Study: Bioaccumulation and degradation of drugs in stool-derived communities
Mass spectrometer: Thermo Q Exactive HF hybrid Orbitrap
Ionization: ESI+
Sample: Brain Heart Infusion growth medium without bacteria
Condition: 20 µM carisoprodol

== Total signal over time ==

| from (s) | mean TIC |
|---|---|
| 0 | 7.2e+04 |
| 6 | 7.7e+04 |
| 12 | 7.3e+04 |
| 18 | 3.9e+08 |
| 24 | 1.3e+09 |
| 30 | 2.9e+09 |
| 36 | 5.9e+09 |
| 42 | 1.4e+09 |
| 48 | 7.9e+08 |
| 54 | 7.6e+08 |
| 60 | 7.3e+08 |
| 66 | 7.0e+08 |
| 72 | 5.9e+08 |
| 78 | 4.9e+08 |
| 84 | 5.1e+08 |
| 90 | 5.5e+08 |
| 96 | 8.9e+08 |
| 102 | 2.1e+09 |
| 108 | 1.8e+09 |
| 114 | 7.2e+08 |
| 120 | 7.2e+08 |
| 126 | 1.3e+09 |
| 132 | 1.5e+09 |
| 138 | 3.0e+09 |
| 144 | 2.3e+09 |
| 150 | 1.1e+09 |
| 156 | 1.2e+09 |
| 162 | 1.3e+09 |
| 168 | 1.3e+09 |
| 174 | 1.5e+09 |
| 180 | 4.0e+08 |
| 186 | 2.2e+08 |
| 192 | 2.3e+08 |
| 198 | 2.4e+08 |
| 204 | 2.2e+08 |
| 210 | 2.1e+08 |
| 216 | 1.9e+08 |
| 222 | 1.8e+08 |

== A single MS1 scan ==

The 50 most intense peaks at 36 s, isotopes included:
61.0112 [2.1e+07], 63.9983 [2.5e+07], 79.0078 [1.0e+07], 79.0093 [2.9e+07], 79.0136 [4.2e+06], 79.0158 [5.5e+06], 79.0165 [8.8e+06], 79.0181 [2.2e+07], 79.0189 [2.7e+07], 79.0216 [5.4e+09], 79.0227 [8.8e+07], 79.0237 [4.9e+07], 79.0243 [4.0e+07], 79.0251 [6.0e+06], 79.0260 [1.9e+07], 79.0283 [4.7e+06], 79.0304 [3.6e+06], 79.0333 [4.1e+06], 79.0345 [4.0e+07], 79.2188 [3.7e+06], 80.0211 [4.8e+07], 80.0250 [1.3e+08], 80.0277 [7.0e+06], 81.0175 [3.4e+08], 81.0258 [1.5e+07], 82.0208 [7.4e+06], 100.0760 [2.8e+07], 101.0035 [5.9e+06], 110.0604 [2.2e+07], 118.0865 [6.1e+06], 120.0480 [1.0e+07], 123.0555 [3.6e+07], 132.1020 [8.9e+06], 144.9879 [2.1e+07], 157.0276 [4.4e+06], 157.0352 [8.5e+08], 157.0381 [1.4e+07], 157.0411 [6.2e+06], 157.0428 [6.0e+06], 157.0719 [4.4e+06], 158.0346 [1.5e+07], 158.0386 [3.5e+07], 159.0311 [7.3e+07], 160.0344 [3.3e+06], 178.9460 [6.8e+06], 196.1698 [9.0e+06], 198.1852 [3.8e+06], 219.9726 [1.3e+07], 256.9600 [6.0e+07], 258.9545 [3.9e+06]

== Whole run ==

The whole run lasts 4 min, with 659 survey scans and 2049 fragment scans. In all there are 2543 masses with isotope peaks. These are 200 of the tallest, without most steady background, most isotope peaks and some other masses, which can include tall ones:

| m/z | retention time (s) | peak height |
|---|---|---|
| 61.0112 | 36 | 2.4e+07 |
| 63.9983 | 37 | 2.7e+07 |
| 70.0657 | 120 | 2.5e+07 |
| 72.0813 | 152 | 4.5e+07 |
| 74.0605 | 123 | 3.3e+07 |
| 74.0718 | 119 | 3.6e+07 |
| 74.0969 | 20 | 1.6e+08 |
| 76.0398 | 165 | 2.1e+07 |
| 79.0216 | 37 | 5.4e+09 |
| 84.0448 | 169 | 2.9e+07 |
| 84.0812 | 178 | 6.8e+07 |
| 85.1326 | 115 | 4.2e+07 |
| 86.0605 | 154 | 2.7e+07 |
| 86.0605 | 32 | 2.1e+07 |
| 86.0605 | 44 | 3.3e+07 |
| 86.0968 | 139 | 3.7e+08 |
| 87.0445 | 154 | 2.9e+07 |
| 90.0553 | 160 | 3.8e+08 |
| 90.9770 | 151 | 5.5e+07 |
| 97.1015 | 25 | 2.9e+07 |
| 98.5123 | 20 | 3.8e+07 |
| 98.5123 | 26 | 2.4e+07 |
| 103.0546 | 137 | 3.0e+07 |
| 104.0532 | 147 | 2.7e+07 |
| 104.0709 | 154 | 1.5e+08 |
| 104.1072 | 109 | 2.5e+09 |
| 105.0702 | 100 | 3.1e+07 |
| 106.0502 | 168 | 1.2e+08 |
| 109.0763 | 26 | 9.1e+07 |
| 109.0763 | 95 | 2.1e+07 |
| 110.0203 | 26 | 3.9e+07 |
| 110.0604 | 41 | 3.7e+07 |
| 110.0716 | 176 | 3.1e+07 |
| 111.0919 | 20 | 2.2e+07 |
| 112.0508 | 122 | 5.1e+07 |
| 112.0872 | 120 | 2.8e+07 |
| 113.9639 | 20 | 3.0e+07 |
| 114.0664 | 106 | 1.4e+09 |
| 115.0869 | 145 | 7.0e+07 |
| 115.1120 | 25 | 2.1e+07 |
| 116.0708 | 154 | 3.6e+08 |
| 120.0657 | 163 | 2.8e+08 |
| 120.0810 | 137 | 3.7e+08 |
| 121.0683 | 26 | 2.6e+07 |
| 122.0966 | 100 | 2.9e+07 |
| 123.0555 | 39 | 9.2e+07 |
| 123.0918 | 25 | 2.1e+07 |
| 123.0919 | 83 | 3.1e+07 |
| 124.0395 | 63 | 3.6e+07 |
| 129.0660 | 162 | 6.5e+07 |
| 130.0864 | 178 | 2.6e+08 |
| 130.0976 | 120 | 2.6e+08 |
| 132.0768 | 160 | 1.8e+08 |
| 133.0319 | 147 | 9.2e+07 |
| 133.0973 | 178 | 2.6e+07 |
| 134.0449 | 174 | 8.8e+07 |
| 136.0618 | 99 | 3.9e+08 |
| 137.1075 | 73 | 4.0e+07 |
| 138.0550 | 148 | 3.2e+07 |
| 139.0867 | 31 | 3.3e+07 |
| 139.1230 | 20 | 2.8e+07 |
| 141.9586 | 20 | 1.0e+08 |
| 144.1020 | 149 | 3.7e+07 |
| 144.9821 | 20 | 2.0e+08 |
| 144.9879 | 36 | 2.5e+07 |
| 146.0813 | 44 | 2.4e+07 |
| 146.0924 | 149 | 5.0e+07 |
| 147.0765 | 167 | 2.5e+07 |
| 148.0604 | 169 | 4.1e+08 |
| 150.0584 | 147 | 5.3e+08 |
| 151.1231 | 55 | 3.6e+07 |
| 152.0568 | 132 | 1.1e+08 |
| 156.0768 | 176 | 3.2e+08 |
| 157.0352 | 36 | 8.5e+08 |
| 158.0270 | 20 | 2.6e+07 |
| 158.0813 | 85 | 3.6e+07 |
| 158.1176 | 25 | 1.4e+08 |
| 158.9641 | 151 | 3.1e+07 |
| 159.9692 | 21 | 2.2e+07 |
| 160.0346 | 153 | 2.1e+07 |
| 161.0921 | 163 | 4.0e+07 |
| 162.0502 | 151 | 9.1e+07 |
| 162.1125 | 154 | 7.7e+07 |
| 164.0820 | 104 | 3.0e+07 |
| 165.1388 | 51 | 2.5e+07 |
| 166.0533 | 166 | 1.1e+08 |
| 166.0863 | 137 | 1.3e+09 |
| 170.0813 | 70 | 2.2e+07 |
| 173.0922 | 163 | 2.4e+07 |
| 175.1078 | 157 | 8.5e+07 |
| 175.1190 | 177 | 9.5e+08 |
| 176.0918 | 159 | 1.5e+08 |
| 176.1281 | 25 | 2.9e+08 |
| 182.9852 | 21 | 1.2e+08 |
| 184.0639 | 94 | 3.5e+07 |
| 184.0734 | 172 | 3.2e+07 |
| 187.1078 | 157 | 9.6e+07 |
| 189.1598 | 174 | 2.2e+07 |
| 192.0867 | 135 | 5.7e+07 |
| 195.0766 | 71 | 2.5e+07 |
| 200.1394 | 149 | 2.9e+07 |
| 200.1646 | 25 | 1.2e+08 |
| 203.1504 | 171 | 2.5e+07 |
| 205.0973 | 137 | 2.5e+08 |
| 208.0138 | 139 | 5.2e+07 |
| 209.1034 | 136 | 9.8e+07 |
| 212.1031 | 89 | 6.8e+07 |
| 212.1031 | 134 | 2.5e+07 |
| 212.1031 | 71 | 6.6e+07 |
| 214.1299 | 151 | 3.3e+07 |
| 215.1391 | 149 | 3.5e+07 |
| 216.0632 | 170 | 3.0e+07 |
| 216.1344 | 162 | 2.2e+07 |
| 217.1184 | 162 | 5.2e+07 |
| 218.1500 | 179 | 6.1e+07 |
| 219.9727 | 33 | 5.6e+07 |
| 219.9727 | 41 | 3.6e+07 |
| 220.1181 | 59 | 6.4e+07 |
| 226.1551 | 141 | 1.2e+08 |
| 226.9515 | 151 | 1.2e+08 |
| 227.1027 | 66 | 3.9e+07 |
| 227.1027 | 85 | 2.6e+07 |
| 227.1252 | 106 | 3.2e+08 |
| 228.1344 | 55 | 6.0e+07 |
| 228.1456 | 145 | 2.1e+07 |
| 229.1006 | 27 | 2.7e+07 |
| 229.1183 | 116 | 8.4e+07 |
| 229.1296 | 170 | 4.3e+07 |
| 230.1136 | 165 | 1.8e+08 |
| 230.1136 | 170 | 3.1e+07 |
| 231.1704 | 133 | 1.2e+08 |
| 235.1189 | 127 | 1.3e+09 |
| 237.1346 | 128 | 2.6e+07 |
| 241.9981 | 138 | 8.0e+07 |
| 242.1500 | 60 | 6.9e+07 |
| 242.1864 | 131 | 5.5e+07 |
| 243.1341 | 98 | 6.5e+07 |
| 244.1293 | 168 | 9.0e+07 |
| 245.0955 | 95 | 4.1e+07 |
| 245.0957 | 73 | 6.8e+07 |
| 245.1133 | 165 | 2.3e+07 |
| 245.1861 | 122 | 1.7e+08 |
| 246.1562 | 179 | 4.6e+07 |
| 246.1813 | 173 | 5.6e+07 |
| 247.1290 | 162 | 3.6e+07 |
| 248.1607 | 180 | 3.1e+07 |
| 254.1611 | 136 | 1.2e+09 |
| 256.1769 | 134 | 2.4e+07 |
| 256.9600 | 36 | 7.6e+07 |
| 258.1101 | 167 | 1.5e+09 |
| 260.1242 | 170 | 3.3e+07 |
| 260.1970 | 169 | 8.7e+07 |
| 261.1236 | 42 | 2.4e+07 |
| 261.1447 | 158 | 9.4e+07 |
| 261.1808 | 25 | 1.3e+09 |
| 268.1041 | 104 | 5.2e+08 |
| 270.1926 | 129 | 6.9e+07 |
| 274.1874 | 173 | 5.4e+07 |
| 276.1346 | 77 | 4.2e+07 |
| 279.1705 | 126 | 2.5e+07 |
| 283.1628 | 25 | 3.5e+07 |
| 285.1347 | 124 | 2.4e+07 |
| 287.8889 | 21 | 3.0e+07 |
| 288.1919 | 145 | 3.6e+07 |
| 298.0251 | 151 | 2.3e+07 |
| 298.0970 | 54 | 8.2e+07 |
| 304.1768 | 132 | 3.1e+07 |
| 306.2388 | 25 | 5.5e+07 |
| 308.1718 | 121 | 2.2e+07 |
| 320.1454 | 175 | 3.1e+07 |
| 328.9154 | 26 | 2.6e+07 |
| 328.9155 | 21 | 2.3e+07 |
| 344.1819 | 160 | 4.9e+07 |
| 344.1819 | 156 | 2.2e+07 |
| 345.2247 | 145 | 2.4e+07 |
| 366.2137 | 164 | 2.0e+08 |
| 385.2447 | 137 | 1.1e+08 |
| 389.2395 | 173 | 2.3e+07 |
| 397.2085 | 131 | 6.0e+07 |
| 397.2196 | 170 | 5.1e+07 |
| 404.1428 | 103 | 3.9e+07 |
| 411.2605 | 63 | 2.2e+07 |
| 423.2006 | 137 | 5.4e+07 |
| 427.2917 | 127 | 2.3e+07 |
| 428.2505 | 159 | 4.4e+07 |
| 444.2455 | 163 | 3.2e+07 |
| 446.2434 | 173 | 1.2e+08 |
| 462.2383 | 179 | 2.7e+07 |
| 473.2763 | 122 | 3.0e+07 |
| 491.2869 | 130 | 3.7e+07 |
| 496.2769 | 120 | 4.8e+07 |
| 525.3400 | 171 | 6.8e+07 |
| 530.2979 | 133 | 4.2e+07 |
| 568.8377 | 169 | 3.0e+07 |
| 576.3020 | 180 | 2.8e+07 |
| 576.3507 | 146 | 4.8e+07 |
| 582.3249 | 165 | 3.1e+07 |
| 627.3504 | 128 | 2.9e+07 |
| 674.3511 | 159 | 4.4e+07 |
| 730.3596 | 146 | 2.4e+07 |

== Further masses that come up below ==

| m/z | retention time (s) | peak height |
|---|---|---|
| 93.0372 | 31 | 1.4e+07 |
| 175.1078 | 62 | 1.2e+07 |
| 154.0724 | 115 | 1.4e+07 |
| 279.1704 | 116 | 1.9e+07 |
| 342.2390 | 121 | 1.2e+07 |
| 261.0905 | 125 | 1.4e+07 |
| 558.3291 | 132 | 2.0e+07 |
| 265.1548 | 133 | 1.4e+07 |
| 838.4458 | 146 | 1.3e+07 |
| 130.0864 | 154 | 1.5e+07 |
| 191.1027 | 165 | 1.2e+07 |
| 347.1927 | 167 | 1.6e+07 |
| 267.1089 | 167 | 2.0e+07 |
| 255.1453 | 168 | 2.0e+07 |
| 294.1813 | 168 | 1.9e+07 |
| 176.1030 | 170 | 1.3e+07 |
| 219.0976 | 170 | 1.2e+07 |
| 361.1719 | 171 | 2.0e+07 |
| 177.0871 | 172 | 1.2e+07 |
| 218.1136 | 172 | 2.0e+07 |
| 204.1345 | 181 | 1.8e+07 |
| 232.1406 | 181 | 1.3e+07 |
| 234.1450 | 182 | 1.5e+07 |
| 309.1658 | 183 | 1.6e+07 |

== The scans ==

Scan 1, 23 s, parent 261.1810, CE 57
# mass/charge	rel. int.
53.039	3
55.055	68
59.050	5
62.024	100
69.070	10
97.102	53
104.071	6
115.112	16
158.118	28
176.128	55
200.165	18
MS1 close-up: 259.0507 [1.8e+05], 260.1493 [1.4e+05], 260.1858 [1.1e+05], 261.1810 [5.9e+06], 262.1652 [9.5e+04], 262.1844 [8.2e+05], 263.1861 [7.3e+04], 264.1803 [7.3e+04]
Level 2: Carisoprodol | C12H24N2O4 | [M+H]+ | CCCC(C)(COC(N)=O)COC(=O)NC(C)C. Compound class: Organic acids and derivatives / Carboxylic acids and derivatives.
Fragment ions:
- 55.055 = C4H7+
- 59.050 = C3H7O+
- 62.024 = CH4NO2+ loss of C11H21NO2
- 69.070 = C5H9+ loss of C7H16N2O4
- 97.102 = C7H13+ loss of C5H12N2O4
- 104.071 = C4H10NO2+ (*OC(=O)NC(C)C)
- 115.112 = C7H15O+ loss of C5H10N2O3
- 158.118 = C8H16NO2+ (*CC(C)(CCC)COC(N)=O)
- 176.128 = C8H18NO3+ (*OCC(C)(CCC)COC(N)=O)
- 200.165 = C11H22NO2+ (*CC(C)(CCC)COC(=O)NC(C)C)

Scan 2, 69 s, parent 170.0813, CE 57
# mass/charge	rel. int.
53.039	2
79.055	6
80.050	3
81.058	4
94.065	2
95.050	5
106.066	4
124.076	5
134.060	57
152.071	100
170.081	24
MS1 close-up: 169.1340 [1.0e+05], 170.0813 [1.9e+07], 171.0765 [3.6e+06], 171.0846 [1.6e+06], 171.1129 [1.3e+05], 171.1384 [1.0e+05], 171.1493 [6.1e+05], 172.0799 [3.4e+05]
[M+H]+, C8H11NO3, Cc1ncc(CO)c(CO)c1O, pyridoxine [level 2]. Class: Pyridines and derivatives.
Fragment ions:
- 79.055 = C6H7+ loss of C2H5NO3
- 80.050 = C5H6N+ loss of C3H6O3
- 94.065 = C6H8N+ loss of C2H4O3
- 95.050 = C6H7O+ loss of C2H5NO2
- 106.066 = C7H8N+ loss of CH2O2 + H2O
- 124.076 = C7H10NO+ loss of CH2O2
- 134.060 = C8H8NO+ loss of 2 H2O
- 152.071 = C8H10NO2+ loss of H2O
- 170.081 = C8H12NO3+ precursor

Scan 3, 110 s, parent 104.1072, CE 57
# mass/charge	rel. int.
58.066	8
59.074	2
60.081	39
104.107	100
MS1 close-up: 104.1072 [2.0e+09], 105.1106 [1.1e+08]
C5H14NO, seen as [M]+; assigned to Choline, C[N+](C)(C)CCO. (p = 0.93). Likely class: Organonitrogen compounds.
Fragment ions:
- 58.066 = C3H8N+ dimethyliminium
- 60.081 = C3H10N+ protonated trimethylamine
- 104.107 = C5H14NO+ precursor
Structure candidates for C5H14NO [M]+, most likely first:
- Choline, C[N+](C)(C)CCO: 93%
- something else: 7%

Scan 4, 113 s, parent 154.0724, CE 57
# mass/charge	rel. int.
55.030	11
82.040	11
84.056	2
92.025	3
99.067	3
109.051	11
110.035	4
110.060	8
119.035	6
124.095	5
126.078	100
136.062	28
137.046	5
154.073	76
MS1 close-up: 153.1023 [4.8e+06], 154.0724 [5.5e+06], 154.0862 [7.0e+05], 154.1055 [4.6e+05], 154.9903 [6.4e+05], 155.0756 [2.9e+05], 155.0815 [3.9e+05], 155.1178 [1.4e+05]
[M+H]+ of C5H7N5O; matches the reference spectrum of Nc1ncnc(N)c1NC=O. No standard was run, so an isomer is possible. Belongs to Diazines.
Fragment ions:
- 55.030 = C2H3N2+ loss of C3H5N3O
- 82.040 = C3H4N3+ loss of C2H4N2O
- 84.056 = C3H6N3+ loss of C2H2N2O
- 92.025 = C4H2N3+ loss of CH6N2O
- 109.051 = C4H5N4+ loss of CH3NO
- 110.035 = C4H4N3O+ loss of CH4N2
- 119.035 = C5H3N4+ loss of H2O + NH3
- 136.062 = C5H6N5+ loss of H2O
- 137.046 = C5H5N4O+ loss of NH3
- 154.073 = C5H8N5O+ precursor

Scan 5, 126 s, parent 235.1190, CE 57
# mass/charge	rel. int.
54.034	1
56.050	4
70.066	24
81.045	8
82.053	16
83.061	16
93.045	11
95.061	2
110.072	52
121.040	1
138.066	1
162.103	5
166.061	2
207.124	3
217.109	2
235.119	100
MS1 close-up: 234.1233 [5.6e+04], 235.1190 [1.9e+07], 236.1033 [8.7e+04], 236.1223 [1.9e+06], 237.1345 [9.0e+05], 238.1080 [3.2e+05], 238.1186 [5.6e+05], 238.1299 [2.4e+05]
Level 2: Cyclo(his-pro) | C11H14N4O2 | [M+H]+ | O=C1NC(Cc2cnc[nH]2)C(=O)N2CCCC12. Class: Organic acids and derivatives > Carboxylic acids and derivatives.
Fragment ions:
- 54.034 = C3H4N+ loss of C8H11N3O2
- 56.050 = C3H6N+ loss of C8H9N3O2
- 70.066 = C4H8N+ pyrrolinium (proline/pyrrolidine immonium)
- 81.045 = C4H5N2+ (*Cc1cnc[nH]1)
- 83.061 = C4H7N2+ (*Cc1cnc[nH]1)
- 93.045 = C5H5N2+ loss of C6H10N2O2
- 95.061 = C5H7N2+ loss of C6H8N2O2
- 110.072 = C5H8N3+ histidine immonium
- 121.040 = C6H5N2O+ loss of C5H10N2O
- 138.066 = C6H8N3O+ loss of C5H7NO
- 162.103 = C9H12N3+ loss of C2H3NO2
- 166.061 = C7H8N3O2+ loss of C4H7N
- 207.124 = C10H15N4O+ loss of CO
- 217.109 = C11H13N4O+ loss of H2O
- 235.119 = C11H15N4O2+ precursor

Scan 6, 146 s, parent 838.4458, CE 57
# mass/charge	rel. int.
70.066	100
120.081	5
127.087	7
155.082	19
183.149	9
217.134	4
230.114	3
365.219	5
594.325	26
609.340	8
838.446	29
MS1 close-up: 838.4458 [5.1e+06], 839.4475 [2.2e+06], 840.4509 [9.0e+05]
[M+H]+ of C41H59N9O10; a weak lead is CCC(C)C(NC(=O)C1CCCN1C(=O)CNC(=O)C1CCCN1C(=O)C(Cc1ccccc1)NC(=O)C1CCCN1)C(=O)N1CCCC1C(=O)NC(CC(N)=O)C(=O)O or something close to it. (p = 0.50).
Fragment ions:
- 70.066 = C4H8N+
- 120.081 = C8H10N+
- 127.087 = C6H11N2O+
- 155.082 = C7H11N2O2+
- 183.149 = C10H19N2O+
- 594.325 = C27H44N7O8+
- 838.446 = C41H60N9O10+ precursor
Structure candidates for C41H59N9O10 [M+H]+, most likely first:
- CCC(C)C(NC(=O)C1CCCN1C(=O)CNC(=O)C1CCCN1C(=O)C(Cc1ccccc1)NC(=O)C1CCCN1)C(=O)N1CCCC1C(=O)NC(CC(N)=O)C(=O)O: 42%
- CC(C)CC(NC(=O)C1CCCN1C(=O)CNC(=O)C1CCCN1C(=O)C(Cc1ccccc1)NC(=O)C1CCCN1)C(=O)N1CCCC1C(=O)NC(CC(N)=O)C(=O)O (in silico): 3%
- something else: 55%

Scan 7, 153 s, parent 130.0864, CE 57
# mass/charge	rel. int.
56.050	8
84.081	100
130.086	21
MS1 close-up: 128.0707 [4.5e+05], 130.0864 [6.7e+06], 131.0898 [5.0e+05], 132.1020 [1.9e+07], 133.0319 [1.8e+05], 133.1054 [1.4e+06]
[M+H]+ of C6H11NO2; best candidate, uncertain: Pipecolic acid, O=C(O)C1CCCCN1. (p = 0.61). Likely class: Carboxylic acids and derivatives.
Fragment ions:
- 56.050 = C3H6N+ loss of C3H6O2
- 84.081 = C5H10N+ loss of CH2O2
- 130.086 = C6H12NO2+ precursor
Structure candidates for C6H11NO2 [M+H]+, most likely first:
- Pipecolic acid, O=C(O)C1CCCCN1: 61%
- something else: 39%

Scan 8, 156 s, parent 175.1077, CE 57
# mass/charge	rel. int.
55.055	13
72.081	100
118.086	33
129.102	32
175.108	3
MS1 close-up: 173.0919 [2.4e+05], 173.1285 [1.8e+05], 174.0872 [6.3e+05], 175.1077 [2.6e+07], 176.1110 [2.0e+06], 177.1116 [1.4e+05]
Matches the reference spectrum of Gly-Val. Formula C7H14N2O3, ion [M+H]+, structure CC(C)C(N=C(O)CN)C(=O)O. (Organic acids and derivatives > Carboxylic acids and derivatives).
Fragment ions:
- 55.055 = C4H7+ loss of C3H8N2O3
- 72.081 = C4H10N+ valine immonium
- 118.086 = C5H12NO2+ loss of C2H3NO
- 129.102 = C6H13N2O+ loss of CH2O2
- 175.108 = C7H15N2O3+ precursor

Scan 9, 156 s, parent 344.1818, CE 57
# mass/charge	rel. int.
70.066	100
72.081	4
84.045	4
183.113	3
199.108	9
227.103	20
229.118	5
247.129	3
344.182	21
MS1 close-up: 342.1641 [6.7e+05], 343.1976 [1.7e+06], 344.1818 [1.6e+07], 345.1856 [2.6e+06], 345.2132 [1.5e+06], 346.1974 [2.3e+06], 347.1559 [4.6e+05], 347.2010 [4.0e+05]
Likely Pro-Glu-Val, CC(C)C(NC(=O)C(CCC(=O)O)NC(=O)C1CCCN1)C(=O)O or a close isomer (C15H25N3O6, [M+H]+). (p = 0.77). Likely class: Carboxylic acids and derivatives.
Fragment ions:
- 70.066 = C4H8N+
- 72.081 = C4H10N+
- 199.108 = C9H15N2O3+ loss of C6H11NO3
- 227.103 = C10H15N2O4+ loss of C5H11NO2
- 229.118 = C10H17N2O4+ loss of C5H9NO2
- 344.182 = C15H26N3O6+ precursor

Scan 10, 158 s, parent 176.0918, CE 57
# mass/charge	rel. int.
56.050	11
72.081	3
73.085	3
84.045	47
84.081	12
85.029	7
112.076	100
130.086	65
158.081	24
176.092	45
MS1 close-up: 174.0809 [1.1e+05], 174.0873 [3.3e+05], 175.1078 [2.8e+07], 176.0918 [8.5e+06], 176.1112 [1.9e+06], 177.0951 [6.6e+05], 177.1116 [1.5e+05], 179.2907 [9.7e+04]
[M+H]+ of C7H13NO4; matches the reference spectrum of CCNC(CCC(=O)O)C(=O)O.
Fragment ions:
- 84.045 = C4H6NO+ loss of C3H8O3
- 84.081 = C5H10N+ loss of C2H4O4
- 85.029 = C4H5O2+ loss of C3H9NO2
- 112.076 = C6H10NO+ loss of CH2O2 + H2O
- 130.086 = C6H12NO2+ loss of CH2O2
- 158.081 = C7H12NO3+ loss of H2O
- 176.092 = C7H14NO4+ precursor

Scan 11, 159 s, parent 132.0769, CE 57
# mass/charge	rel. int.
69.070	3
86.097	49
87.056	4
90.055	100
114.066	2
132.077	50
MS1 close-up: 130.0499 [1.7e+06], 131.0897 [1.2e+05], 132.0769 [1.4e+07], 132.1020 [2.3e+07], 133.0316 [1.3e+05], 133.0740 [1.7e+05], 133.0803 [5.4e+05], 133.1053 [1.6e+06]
[M+H]+ of C4H9N3O2, probably Creatine, CN(CC(=O)O)C(=N)N. (p = 0.88) Likely class: Carboxylic acids and derivatives. The spectrum may be mixed.
Fragment ions:
- 87.056 = C3H7N2O+ loss of CH3NO
- 90.055 = C3H8NO2+ loss of CH2N2
- 132.077 = C4H10N3O2+ precursor
Structure candidates for C4H9N3O2 [M+H]+, most likely first:
- Creatine, CN(CC(=O)O)C(=N)N: 88%
- something else: 12%

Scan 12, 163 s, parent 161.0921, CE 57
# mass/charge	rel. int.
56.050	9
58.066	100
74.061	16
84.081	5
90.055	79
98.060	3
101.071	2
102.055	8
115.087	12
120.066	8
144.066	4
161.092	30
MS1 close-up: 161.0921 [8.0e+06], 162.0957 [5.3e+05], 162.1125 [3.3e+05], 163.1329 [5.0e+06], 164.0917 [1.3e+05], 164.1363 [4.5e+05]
Likely alanyl-L-alanine, CC(N)C(=O)NC(C)C(=O)O or a close isomer (C6H12N2O3, [M+H]+). (p = 0.71). Likely class: Carboxylic acids and derivatives.
Fragment ions:
- 56.050 = C3H6N+ loss of C3H7NO3
- 58.066 = C3H8N+ loss of C3H5NO3
- 74.061 = C3H8NO+ loss of C3H5NO2
- 84.081 = C5H10N+ loss of CH3NO3
- 90.055 = C3H8NO2+ loss of C3H5NO
- 102.055 = C4H8NO2+ loss of C2H5NO
- 115.087 = C5H11N2O+ loss of CH2O2
- 120.066 = C4H10NO3+ loss of C2H3N
- 144.066 = C6H10NO3+ loss of NH3
- 161.092 = C6H13N2O3+ precursor

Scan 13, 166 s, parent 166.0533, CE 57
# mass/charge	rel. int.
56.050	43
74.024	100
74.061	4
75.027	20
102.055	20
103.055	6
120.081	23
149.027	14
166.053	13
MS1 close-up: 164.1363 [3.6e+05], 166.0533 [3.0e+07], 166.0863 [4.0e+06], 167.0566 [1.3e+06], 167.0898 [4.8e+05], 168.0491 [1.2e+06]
Putatively Methionine sulfoxide (C5H11NO3S, [M+H]+): CS(=O)CCC(N)C(=O)O. Class: Carboxylic acids and derivatives.
Fragment ions:
- 56.050 = C3H6N+ loss of C2H6O3S
- 74.024 = C2H4NO2+ loss of C3H8OS
- 74.061 = C3H8NO+ loss of C2H4O2S
- 102.055 = C4H8NO2+ (*CCC(N)C(=O)O)
- 149.027 = C5H9O3S+ loss of NH3
- 166.053 = C5H12NO3S+ precursor

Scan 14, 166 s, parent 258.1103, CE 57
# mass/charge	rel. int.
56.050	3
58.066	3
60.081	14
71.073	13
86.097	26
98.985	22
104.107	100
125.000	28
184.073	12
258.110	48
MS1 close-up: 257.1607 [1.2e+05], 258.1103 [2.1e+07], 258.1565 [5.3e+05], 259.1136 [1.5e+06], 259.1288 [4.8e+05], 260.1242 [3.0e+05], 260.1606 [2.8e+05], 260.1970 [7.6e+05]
C8H20NO6P, seen as [M+H]+. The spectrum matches Glycero-3-phosphocholine, C[N+](C)(C)CCOP(=O)([O-])OCC(O)CO (MSI level 2). (Glycerophospholipids).
Fragment ions:
- 56.050 = C3H6N+
- 58.066 = C3H8N+
- 60.081 = C3H10N+ loss of C5H11O6P
- 86.097 = C5H12N+ loss of C3H9O6P
- 98.985 = H4O4P+ loss of C8H17NO2
- 104.107 = C5H14NO+ loss of C3H7O5P
- 125.000 = C2H6O4P+ loss of C6H15NO2
- 184.073 = C5H15NO4P+ loss of C3H6O2
- 258.110 = C8H21NO6P+ precursor

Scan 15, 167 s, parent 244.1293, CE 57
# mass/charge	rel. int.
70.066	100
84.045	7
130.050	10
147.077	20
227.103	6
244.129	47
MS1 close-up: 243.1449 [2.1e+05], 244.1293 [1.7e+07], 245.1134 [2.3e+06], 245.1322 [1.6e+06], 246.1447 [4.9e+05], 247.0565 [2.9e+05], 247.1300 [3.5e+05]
Likely Pro-Gln, NC(=O)CCC(NC(=O)C1CCCN1)C(=O)O or a close isomer (C10H17N3O4, [M+H]+). (p = 0.83). Likely class: Carboxylic acids and derivatives.
Fragment ions:
- 70.066 = C4H8N+ loss of C6H10N2O4
- 84.045 = C4H6NO+ loss of C6H12N2O3
- 130.050 = C5H8NO3+ loss of C5H10N2O
- 147.077 = C5H11N2O3+ loss of C5H7NO
- 227.103 = C10H15N2O4+ loss of NH3
- 244.129 = C10H18N3O4+ precursor

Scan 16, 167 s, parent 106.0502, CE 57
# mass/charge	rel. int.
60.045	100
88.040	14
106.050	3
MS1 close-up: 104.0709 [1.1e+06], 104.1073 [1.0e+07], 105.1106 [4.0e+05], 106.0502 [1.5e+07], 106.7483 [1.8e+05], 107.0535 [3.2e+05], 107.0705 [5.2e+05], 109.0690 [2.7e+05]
C3H7NO3, seen as [M+H]+; assigned to SERINE, NC(CO)C(=O)O. (p = 0.92). Likely class: Carboxylic acids and derivatives.
Fragment ions:
- 60.045 = C2H6NO+ loss of CH2O2
- 88.040 = C3H6NO2+ loss of H2O
- 106.050 = C3H8NO3+ precursor
Structure candidates for C3H7NO3 [M+H]+, most likely first:
- SERINE, NC(CO)C(=O)O: 92%
- something else: 8%

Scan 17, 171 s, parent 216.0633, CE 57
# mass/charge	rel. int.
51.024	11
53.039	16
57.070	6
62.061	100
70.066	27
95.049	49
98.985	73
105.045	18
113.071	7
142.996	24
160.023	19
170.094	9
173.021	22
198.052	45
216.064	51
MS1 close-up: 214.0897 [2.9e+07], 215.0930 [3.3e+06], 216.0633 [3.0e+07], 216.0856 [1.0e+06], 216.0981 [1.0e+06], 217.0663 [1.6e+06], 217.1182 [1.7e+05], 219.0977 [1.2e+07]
[M+H]+ of C5H14NO6P, probably glycerol-3-phosphoethanolamine, NCCOP(=O)(O)OCC(O)CO. (p = 0.87).
Fragment ions:
- 51.024 = C4H3+
- 53.039 = C4H5+
- 57.070 = C4H9+ loss of CH6NO6P
- 62.061 = C2H8NO+ loss of C3H7O5P
- 70.066 = C4H8N+
- 98.985 = H4O4P+ loss of C5H11NO2
- 173.021 = C3H10O6P+ loss of C2H5N
- 198.052 = C5H13NO5P+ loss of H2O
- 216.064 = C5H15NO6P+ precursor
Structure candidates for C5H14NO6P [M+H]+, most likely first:
- glycerol-3-phosphoethanolamine, NCCOP(=O)(O)OCC(O)CO: 87%
- something else: 13%

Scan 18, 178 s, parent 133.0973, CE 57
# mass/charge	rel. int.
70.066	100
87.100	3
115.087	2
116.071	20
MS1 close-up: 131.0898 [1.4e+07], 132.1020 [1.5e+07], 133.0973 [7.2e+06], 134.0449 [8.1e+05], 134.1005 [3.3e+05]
[M+H]+ of C5H12N2O2, probably Ornithine, NCCCC(N)C(=O)O. (p = 0.83). Likely class: Carboxylic acids and derivatives.
Fragment ions:
- 70.066 = C4H8N+ loss of CH5NO2
- 116.071 = C5H10NO2+ loss of NH3
Structure candidates for C5H12N2O2 [M+H]+, most likely first:
- Ornithine, NCCCC(N)C(=O)O: 83%
- something else: 17%

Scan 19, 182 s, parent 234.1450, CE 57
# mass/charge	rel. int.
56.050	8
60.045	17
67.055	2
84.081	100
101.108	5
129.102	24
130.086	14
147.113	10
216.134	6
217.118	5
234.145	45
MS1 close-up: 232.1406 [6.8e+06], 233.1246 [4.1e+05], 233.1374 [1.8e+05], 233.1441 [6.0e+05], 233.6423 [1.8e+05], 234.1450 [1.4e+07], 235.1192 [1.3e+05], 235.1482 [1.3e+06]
Likely Seryl-lysine, NCCCCC(NC(=O)C(N)CO)C(=O)O or a close isomer (C9H19N3O4, [M+H]+). (p = 0.78). Likely class: Carboxylic acids and derivatives.
Fragment ions:
- 56.050 = C3H6N+ loss of C6H14N2O4
- 60.045 = C2H6NO+ loss of C7H14N2O3
- 84.081 = C5H10N+ loss of C4H10N2O4
- 101.108 = C5H13N2+ loss of C4H7NO4
- 129.102 = C6H13N2O+ loss of C3H7NO3
- 130.086 = C6H12NO2+ loss of C3H8N2O2
- 147.113 = C6H15N2O2+ loss of C3H5NO2
- 216.134 = C9H18N3O3+ loss of H2O
- 217.118 = C9H17N2O4+ loss of NH3
- 234.145 = C9H20N3O4+ precursor

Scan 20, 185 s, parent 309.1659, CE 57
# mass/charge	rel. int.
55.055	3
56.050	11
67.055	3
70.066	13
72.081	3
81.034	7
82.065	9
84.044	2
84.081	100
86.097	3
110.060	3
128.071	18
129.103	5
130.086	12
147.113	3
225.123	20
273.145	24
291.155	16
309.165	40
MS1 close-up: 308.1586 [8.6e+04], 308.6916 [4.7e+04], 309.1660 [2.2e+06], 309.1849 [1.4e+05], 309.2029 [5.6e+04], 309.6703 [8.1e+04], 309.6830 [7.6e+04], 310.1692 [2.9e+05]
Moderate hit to fructosyl-lysine, OC(C(O)CO)C(O)C(=O)CNCCCCC(N)C(=O)O; C12H24N2O7 as [M+H]+. The formula is firmer than the structure. Compound class: Carboxylic acids and derivatives.
Fragment ions:
- 55.055 = C4H7+
- 56.050 = C3H6N+
- 67.055 = C5H7+
- 70.066 = C4H8N+
- 81.034 = C5H5O+
- 82.065 = C5H8N+
- 84.081 = C5H10N+
- 110.060 = C6H8NO+
- 128.071 = C6H10NO2+ loss of C6H15NO5
- 130.086 = C6H12NO2+ loss of C6H13NO5
- 147.113 = C6H15N2O2+ loss of C6H10O5
- 225.123 = C11H17N2O3+
- 273.145 = C12H21N2O5+ loss of 2 H2O
- 291.155 = C12H23N2O6+ loss of H2O
- 309.165 = C12H25N2O7+ precursor

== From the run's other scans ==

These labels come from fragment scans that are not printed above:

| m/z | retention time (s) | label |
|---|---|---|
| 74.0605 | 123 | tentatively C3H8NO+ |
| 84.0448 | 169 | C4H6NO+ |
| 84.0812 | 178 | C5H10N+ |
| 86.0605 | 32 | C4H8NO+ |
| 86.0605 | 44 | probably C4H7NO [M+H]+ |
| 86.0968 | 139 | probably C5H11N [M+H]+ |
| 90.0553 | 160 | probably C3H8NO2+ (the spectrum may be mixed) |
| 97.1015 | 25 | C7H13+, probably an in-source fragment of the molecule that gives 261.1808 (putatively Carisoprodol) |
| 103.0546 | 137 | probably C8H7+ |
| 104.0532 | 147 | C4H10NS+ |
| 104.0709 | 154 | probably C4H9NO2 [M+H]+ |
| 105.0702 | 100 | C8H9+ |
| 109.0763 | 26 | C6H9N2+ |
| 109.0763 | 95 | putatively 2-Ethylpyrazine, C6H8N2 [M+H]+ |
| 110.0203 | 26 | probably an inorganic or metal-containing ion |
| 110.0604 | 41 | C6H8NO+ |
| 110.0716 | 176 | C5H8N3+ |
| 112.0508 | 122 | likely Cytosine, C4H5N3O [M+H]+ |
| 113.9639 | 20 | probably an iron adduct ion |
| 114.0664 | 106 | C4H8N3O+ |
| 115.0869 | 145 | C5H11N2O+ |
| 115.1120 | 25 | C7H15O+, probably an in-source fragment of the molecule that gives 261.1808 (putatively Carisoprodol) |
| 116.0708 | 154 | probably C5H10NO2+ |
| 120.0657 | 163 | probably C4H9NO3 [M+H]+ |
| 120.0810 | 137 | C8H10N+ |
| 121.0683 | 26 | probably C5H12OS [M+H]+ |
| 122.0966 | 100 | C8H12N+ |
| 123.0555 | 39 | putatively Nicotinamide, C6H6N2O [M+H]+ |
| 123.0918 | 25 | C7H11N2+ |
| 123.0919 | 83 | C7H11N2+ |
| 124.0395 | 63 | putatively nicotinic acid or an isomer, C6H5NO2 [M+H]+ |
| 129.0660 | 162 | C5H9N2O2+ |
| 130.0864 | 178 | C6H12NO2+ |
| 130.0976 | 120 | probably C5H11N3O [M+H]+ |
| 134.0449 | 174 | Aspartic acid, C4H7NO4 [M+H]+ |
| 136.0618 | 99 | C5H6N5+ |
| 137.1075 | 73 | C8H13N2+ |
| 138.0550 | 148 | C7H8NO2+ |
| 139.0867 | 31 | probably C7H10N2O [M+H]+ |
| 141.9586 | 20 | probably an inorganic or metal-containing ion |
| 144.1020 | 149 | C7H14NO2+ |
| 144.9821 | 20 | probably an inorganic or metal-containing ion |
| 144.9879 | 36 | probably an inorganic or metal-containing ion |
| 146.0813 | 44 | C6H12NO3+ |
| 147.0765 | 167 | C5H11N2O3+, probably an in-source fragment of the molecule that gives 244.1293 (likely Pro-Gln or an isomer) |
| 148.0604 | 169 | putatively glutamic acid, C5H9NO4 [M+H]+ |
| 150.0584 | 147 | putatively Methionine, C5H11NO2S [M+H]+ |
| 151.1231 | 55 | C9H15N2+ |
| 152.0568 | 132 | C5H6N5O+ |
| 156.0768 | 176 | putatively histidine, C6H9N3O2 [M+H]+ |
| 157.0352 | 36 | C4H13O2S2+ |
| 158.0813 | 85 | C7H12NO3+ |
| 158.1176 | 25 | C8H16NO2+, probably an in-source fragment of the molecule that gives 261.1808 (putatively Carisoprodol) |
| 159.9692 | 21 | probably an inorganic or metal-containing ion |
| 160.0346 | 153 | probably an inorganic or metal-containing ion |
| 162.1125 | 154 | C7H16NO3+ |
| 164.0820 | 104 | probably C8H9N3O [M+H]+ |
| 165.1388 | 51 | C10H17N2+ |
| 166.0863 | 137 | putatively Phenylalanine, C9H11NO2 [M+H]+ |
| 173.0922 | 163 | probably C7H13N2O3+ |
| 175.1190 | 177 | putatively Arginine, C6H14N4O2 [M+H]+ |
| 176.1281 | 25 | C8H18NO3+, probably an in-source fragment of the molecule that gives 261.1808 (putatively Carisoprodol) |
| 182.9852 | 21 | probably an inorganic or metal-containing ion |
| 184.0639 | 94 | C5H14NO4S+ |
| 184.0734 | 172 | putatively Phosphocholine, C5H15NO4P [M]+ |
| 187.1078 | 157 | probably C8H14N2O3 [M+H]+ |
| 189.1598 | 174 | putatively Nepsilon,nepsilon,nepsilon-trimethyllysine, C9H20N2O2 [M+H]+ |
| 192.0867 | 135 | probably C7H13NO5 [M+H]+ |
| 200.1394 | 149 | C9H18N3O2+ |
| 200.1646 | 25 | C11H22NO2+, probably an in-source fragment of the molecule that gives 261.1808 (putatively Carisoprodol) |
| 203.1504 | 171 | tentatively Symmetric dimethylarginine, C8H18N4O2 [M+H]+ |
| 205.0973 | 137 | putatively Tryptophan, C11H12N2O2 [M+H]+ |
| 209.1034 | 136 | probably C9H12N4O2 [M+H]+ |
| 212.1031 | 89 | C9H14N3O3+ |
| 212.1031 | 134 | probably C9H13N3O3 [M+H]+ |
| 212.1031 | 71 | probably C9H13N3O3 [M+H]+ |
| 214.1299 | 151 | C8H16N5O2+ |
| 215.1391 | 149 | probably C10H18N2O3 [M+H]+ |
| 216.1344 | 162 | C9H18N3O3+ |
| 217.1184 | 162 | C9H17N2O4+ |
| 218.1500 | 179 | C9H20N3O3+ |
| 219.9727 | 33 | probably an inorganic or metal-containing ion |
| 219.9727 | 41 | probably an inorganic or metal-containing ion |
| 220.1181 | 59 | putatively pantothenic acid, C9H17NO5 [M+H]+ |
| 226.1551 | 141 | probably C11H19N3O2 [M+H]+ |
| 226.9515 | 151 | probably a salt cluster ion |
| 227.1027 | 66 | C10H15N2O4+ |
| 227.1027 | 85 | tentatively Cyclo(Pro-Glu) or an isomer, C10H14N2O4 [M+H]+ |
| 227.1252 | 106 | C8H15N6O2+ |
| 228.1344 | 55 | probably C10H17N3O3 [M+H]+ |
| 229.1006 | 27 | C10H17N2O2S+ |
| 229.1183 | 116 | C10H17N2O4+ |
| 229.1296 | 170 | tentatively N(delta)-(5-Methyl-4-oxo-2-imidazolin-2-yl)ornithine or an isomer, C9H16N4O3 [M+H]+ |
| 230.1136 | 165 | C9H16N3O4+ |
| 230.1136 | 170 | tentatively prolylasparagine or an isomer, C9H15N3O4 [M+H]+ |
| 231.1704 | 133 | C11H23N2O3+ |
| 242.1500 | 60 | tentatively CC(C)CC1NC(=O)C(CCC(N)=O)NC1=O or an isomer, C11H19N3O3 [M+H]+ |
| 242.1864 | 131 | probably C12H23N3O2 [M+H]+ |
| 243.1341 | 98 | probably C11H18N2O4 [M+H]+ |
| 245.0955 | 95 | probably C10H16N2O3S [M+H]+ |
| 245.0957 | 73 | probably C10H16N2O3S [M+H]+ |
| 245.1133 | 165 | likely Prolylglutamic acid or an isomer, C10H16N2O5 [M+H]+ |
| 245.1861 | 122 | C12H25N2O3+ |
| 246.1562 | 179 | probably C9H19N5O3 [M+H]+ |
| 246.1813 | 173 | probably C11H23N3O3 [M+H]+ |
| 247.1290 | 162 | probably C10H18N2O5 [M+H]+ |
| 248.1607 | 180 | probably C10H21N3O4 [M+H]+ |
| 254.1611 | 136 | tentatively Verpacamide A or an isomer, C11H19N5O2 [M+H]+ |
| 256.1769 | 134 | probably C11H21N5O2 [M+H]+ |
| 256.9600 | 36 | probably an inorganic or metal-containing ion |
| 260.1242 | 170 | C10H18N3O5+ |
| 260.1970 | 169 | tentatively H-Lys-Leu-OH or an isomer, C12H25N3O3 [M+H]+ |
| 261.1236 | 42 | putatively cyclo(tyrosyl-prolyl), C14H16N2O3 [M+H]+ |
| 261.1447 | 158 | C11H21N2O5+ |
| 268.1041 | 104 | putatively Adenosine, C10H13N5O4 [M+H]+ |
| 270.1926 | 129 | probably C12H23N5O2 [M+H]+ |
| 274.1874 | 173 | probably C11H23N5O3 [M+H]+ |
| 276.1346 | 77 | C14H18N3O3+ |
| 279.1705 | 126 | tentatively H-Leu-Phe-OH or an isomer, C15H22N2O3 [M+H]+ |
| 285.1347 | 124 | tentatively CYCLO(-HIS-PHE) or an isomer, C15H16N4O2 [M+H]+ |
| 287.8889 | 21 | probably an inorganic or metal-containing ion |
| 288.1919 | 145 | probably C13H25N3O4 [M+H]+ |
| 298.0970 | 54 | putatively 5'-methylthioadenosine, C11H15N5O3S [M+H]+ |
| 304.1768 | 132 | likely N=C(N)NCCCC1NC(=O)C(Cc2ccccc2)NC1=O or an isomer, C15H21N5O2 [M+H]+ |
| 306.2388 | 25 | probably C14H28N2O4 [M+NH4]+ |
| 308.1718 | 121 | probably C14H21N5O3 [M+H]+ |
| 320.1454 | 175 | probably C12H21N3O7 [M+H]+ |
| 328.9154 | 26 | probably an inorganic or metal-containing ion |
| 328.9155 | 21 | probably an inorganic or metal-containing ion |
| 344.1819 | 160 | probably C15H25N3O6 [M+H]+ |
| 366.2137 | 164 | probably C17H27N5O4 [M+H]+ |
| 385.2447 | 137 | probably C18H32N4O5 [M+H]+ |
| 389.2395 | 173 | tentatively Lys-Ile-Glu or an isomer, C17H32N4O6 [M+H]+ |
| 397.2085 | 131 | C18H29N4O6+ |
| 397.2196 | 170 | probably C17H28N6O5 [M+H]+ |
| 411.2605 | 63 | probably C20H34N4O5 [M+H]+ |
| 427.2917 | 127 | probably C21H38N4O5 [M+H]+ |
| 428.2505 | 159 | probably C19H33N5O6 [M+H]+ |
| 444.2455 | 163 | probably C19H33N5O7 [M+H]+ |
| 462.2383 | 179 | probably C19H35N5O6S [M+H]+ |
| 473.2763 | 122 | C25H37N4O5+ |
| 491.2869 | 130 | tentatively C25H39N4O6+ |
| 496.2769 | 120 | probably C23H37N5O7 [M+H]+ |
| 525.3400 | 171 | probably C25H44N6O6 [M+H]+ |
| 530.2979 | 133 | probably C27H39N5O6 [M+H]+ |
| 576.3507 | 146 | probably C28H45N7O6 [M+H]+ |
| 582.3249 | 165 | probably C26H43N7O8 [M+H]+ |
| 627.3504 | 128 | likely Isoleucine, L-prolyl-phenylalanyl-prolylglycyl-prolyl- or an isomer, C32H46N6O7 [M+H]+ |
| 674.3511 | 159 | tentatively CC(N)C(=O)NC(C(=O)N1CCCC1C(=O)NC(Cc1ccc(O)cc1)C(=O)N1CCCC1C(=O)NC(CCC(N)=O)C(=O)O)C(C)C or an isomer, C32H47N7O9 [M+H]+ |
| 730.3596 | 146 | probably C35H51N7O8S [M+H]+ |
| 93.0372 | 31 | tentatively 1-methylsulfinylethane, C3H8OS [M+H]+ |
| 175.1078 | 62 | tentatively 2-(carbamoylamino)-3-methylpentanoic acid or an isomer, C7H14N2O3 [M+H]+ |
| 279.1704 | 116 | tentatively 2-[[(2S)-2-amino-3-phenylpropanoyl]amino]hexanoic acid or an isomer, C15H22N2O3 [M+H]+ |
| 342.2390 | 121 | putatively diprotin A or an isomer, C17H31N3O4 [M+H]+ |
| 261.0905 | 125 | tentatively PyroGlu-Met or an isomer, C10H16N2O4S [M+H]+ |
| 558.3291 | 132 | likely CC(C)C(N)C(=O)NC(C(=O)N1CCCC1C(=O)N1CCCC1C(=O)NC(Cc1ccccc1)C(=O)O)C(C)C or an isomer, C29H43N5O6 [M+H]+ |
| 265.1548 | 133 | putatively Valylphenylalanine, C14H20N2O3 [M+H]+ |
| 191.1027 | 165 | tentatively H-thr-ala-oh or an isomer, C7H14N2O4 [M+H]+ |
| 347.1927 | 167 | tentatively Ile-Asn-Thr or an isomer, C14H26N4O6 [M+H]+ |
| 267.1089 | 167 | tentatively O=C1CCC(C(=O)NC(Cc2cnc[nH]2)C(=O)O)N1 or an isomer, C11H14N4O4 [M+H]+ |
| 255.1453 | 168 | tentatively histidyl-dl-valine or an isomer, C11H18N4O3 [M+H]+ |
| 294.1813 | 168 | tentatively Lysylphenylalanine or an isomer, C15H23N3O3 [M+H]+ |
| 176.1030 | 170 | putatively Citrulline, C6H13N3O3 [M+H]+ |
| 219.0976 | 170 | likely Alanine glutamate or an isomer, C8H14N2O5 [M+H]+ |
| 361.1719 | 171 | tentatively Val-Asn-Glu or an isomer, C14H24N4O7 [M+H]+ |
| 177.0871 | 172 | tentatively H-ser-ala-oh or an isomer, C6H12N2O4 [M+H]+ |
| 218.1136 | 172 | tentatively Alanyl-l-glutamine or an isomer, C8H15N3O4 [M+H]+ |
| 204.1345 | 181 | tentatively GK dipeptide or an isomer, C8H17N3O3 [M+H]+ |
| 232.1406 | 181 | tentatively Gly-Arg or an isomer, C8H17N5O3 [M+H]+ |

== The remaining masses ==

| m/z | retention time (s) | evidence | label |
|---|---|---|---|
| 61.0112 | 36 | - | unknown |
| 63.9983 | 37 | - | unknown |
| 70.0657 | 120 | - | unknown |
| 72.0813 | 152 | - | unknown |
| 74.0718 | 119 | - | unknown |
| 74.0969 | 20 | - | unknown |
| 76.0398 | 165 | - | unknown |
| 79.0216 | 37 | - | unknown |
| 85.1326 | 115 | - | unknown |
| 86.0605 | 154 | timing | probably [M+H-H2O]+ of the molecule that gives 104.0709 (C4H9NO2) |
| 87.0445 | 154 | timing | probably [M+H-NH3]+ of the molecule that gives 104.0709 (C4H9NO2) |
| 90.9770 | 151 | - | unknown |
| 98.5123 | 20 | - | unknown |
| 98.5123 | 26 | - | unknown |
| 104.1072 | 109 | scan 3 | Choline, C5H14NO [M]+ |
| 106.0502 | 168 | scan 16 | SERINE, C3H7NO3 [M+H]+ |
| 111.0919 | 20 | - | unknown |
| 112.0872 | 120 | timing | probably [M+H-H2O]+ of the molecule that gives 130.0976 (C5H11N3O) |
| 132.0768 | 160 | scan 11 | likely Creatine, C4H9N3O2 [M+H]+ (the spectrum may be mixed) |
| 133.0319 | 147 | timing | probably [M+H-NH3]+ of the molecule that gives 150.0584 (putatively Methionine) |
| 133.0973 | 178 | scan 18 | likely Ornithine, C5H12N2O2 [M+H]+ |
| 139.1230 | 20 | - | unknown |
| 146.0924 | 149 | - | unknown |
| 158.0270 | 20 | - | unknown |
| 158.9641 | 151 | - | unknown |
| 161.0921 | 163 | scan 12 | likely alanyl-L-alanine or an isomer, C6H12N2O3 [M+H]+ |
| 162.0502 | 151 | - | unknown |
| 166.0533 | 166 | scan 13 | putatively Methionine sulfoxide, C5H11NO3S [M+H]+ |
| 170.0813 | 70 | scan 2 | putatively pyridoxine, C8H11NO3 [M+H]+ |
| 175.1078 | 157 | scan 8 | putatively Gly-Val, C7H14N2O3 [M+H]+ |
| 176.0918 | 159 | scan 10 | putatively CCNC(CCC(=O)O)C(=O)O, C7H13NO4 [M+H]+ |
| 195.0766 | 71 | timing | probably [M+H-NH3]+ of the molecule that gives 212.1031 (C9H13N3O3) |
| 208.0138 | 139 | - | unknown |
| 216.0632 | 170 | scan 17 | likely glycerol-3-phosphoethanolamine, C5H14NO6P [M+H]+ |
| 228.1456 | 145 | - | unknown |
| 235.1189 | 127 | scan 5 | putatively Cyclo(his-pro), C11H14N4O2 [M+H]+ |
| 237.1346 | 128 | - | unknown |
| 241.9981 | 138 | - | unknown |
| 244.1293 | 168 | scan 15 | likely Pro-Gln or an isomer, C10H17N3O4 [M+H]+ |
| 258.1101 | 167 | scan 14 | putatively Glycero-3-phosphocholine, C8H20NO6P [M+H]+ |
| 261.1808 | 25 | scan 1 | putatively Carisoprodol, C12H24N2O4 [M+H]+ |
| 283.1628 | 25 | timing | probably [M+Na]+ of the molecule that gives 261.1808 (putatively Carisoprodol) |
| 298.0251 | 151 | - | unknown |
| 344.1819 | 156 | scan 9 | likely Pro-Glu-Val or an isomer, C15H25N3O6 [M+H]+ |
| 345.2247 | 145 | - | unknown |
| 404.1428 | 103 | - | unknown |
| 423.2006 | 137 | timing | probably [M+K]+ of the molecule that gives 385.2447 (C18H32N4O5) |
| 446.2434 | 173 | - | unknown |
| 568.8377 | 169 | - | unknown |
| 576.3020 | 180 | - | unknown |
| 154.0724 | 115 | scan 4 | putatively Nc1ncnc(N)c1NC=O, C5H7N5O [M+H]+ |
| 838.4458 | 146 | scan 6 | tentatively CCC(C)C(NC(=O)C1CCCN1C(=O)CNC(=O)C1CCCN1C(=O)C(Cc1ccccc1)NC(=O)C1CCCN1)C(=O)N1CCCC1C(=O)NC(CC(N)=O)C(=O)O or an isomer, C41H59N9O10 [M+H]+ |
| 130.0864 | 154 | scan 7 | tentatively Pipecolic acid, C6H11NO2 [M+H]+ |
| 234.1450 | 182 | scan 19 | likely Seryl-lysine or an isomer, C9H19N3O4 [M+H]+ |
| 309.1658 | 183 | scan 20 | tentatively fructosyl-lysine or an isomer, C12H24N2O7 [M+H]+ |

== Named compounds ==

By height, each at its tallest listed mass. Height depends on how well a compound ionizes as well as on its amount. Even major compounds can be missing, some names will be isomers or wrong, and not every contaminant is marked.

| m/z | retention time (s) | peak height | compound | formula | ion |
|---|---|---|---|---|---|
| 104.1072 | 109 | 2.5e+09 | Choline | C5H14NO | [M]+ |
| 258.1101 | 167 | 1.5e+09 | putatively Glycero-3-phosphocholine | C8H20NO6P | [M+H]+ |
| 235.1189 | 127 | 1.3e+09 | putatively Cyclo(his-pro) | C11H14N4O2 | [M+H]+ |
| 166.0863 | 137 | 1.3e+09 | putatively Phenylalanine | C9H11NO2 | [M+H]+ |
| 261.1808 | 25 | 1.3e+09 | putatively Carisoprodol | C12H24N2O4 | [M+H]+ |
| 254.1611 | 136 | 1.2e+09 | tentatively Verpacamide A or an isomer | C11H19N5O2 | [M+H]+ |
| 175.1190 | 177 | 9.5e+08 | putatively Arginine | C6H14N4O2 | [M+H]+ |
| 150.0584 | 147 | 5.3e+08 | putatively Methionine | C5H11NO2S | [M+H]+ |
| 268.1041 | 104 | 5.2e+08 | putatively Adenosine | C10H13N5O4 | [M+H]+ |
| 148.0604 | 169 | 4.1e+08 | putatively glutamic acid | C5H9NO4 | [M+H]+ |
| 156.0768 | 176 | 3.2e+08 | putatively histidine | C6H9N3O2 | [M+H]+ |
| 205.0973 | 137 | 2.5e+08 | putatively Tryptophan | C11H12N2O2 | [M+H]+ |
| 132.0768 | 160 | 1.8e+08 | likely Creatine (the spectrum may be mixed) | C4H9N3O2 | [M+H]+ |
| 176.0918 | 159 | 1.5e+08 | putatively CCNC(CCC(=O)O)C(=O)O | C7H13NO4 | [M+H]+ |
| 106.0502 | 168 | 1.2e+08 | SERINE | C3H7NO3 | [M+H]+ |
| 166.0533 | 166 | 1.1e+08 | putatively Methionine sulfoxide | C5H11NO3S | [M+H]+ |
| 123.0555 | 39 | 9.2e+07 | putatively Nicotinamide | C6H6N2O | [M+H]+ |
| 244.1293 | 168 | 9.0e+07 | likely Pro-Gln or an isomer | C10H17N3O4 | [M+H]+ |
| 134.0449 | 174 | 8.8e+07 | Aspartic acid | C4H7NO4 | [M+H]+ |
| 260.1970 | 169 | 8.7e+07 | tentatively H-Lys-Leu-OH or an isomer | C12H25N3O3 | [M+H]+ |
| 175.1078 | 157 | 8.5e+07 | putatively Gly-Val | C7H14N2O3 | [M+H]+ |
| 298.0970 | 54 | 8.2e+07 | putatively 5'-methylthioadenosine | C11H15N5O3S | [M+H]+ |
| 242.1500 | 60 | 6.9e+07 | tentatively CC(C)CC1NC(=O)C(CCC(N)=O)NC1=O or an isomer | C11H19N3O3 | [M+H]+ |
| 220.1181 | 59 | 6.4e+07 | putatively pantothenic acid | C9H17NO5 | [M+H]+ |
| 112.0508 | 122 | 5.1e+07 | likely Cytosine | C4H5N3O | [M+H]+ |
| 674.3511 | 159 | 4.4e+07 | tentatively CC(N)C(=O)NC(C(=O)N1CCCC1C(=O)NC(Cc1ccc(O)cc1)C(=O)N1CCCC1C(=O)NC(CCC(N)=O)C(=O)O)C(C)C or an isomer | C32H47N7O9 | [M+H]+ |
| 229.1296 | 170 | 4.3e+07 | tentatively N(delta)-(5-Methyl-4-oxo-2-imidazolin-2-yl)ornithine or an isomer | C9H16N4O3 | [M+H]+ |
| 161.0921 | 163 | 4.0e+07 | likely alanyl-L-alanine or an isomer | C6H12N2O3 | [M+H]+ |
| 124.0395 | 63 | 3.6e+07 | putatively nicotinic acid or an isomer | C6H5NO2 | [M+H]+ |
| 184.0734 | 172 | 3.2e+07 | putatively Phosphocholine | C5H15NO4P | [M]+ |
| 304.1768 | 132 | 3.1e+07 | likely N=C(N)NCCCC1NC(=O)C(Cc2ccccc2)NC1=O or an isomer | C15H21N5O2 | [M+H]+ |
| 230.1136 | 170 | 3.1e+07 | tentatively prolylasparagine or an isomer | C9H15N3O4 | [M+H]+ |
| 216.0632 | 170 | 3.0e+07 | likely glycerol-3-phosphoethanolamine | C5H14NO6P | [M+H]+ |
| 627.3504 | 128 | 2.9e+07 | likely Isoleucine, L-prolyl-phenylalanyl-prolylglycyl-prolyl- or an isomer | C32H46N6O7 | [M+H]+ |
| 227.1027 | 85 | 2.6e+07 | tentatively Cyclo(Pro-Glu) or an isomer | C10H14N2O4 | [M+H]+ |
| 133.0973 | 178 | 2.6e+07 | likely Ornithine | C5H12N2O2 | [M+H]+ |
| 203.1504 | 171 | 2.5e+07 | tentatively Symmetric dimethylarginine | C8H18N4O2 | [M+H]+ |
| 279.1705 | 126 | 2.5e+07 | tentatively H-Leu-Phe-OH or an isomer | C15H22N2O3 | [M+H]+ |
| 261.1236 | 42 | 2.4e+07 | putatively cyclo(tyrosyl-prolyl) | C14H16N2O3 | [M+H]+ |
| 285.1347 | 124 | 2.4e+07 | tentatively CYCLO(-HIS-PHE) or an isomer | C15H16N4O2 | [M+H]+ |
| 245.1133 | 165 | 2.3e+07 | likely Prolylglutamic acid or an isomer | C10H16N2O5 | [M+H]+ |
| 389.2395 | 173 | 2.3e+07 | tentatively Lys-Ile-Glu or an isomer | C17H32N4O6 | [M+H]+ |
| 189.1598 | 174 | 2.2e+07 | putatively Nepsilon,nepsilon,nepsilon-trimethyllysine | C9H20N2O2 | [M+H]+ |
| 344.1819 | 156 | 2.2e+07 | likely Pro-Glu-Val or an isomer | C15H25N3O6 | [M+H]+ |
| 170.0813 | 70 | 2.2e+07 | putatively pyridoxine | C8H11NO3 | [M+H]+ |
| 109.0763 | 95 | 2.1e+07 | putatively 2-Ethylpyrazine | C6H8N2 | [M+H]+ |
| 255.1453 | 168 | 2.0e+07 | tentatively histidyl-dl-valine or an isomer | C11H18N4O3 | [M+H]+ |
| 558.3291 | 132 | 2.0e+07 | likely CC(C)C(N)C(=O)NC(C(=O)N1CCCC1C(=O)N1CCCC1C(=O)NC(Cc1ccccc1)C(=O)O)C(C)C or an isomer | C29H43N5O6 | [M+H]+ |
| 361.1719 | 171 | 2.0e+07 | tentatively Val-Asn-Glu or an isomer | C14H24N4O7 | [M+H]+ |
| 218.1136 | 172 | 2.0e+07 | tentatively Alanyl-l-glutamine or an isomer | C8H15N3O4 | [M+H]+ |
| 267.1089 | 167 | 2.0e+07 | tentatively O=C1CCC(C(=O)NC(Cc2cnc[nH]2)C(=O)O)N1 or an isomer | C11H14N4O4 | [M+H]+ |
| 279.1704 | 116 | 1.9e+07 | tentatively 2-[[(2S)-2-amino-3-phenylpropanoyl]amino]hexanoic acid or an isomer | C15H22N2O3 | [M+H]+ |
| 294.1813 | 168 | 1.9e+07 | tentatively Lysylphenylalanine or an isomer | C15H23N3O3 | [M+H]+ |
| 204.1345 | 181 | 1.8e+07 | tentatively GK dipeptide or an isomer | C8H17N3O3 | [M+H]+ |
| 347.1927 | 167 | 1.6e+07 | tentatively Ile-Asn-Thr or an isomer | C14H26N4O6 | [M+H]+ |
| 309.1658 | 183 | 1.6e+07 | tentatively fructosyl-lysine or an isomer | C12H24N2O7 | [M+H]+ |
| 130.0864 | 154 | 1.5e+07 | tentatively Pipecolic acid | C6H11NO2 | [M+H]+ |
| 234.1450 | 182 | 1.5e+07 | likely Seryl-lysine or an isomer | C9H19N3O4 | [M+H]+ |
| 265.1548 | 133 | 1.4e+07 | putatively Valylphenylalanine | C14H20N2O3 | [M+H]+ |
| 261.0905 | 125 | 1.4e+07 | tentatively PyroGlu-Met or an isomer | C10H16N2O4S | [M+H]+ |
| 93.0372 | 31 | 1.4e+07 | tentatively 1-methylsulfinylethane | C3H8OS | [M+H]+ |
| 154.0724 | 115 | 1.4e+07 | putatively Nc1ncnc(N)c1NC=O | C5H7N5O | [M+H]+ |
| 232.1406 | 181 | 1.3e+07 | tentatively Gly-Arg or an isomer | C8H17N5O3 | [M+H]+ |
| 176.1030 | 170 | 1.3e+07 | putatively Citrulline | C6H13N3O3 | [M+H]+ |
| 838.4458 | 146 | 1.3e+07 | tentatively CCC(C)C(NC(=O)C1CCCN1C(=O)CNC(=O)C1CCCN1C(=O)C(Cc1ccccc1)NC(=O)C1CCCN1)C(=O)N1CCCC1C(=O)NC(CC(N)=O)C(=O)O or an isomer | C41H59N9O10 | [M+H]+ |
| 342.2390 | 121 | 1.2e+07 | putatively diprotin A or an isomer | C17H31N3O4 | [M+H]+ |
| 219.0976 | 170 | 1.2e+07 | likely Alanine glutamate or an isomer | C8H14N2O5 | [M+H]+ |
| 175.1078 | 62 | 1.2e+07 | tentatively 2-(carbamoylamino)-3-methylpentanoic acid or an isomer | C7H14N2O3 | [M+H]+ |
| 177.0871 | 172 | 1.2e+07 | tentatively H-ser-ala-oh or an isomer | C6H12N2O4 | [M+H]+ |
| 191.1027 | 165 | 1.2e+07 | tentatively H-thr-ala-oh or an isomer | C7H14N2O4 | [M+H]+ |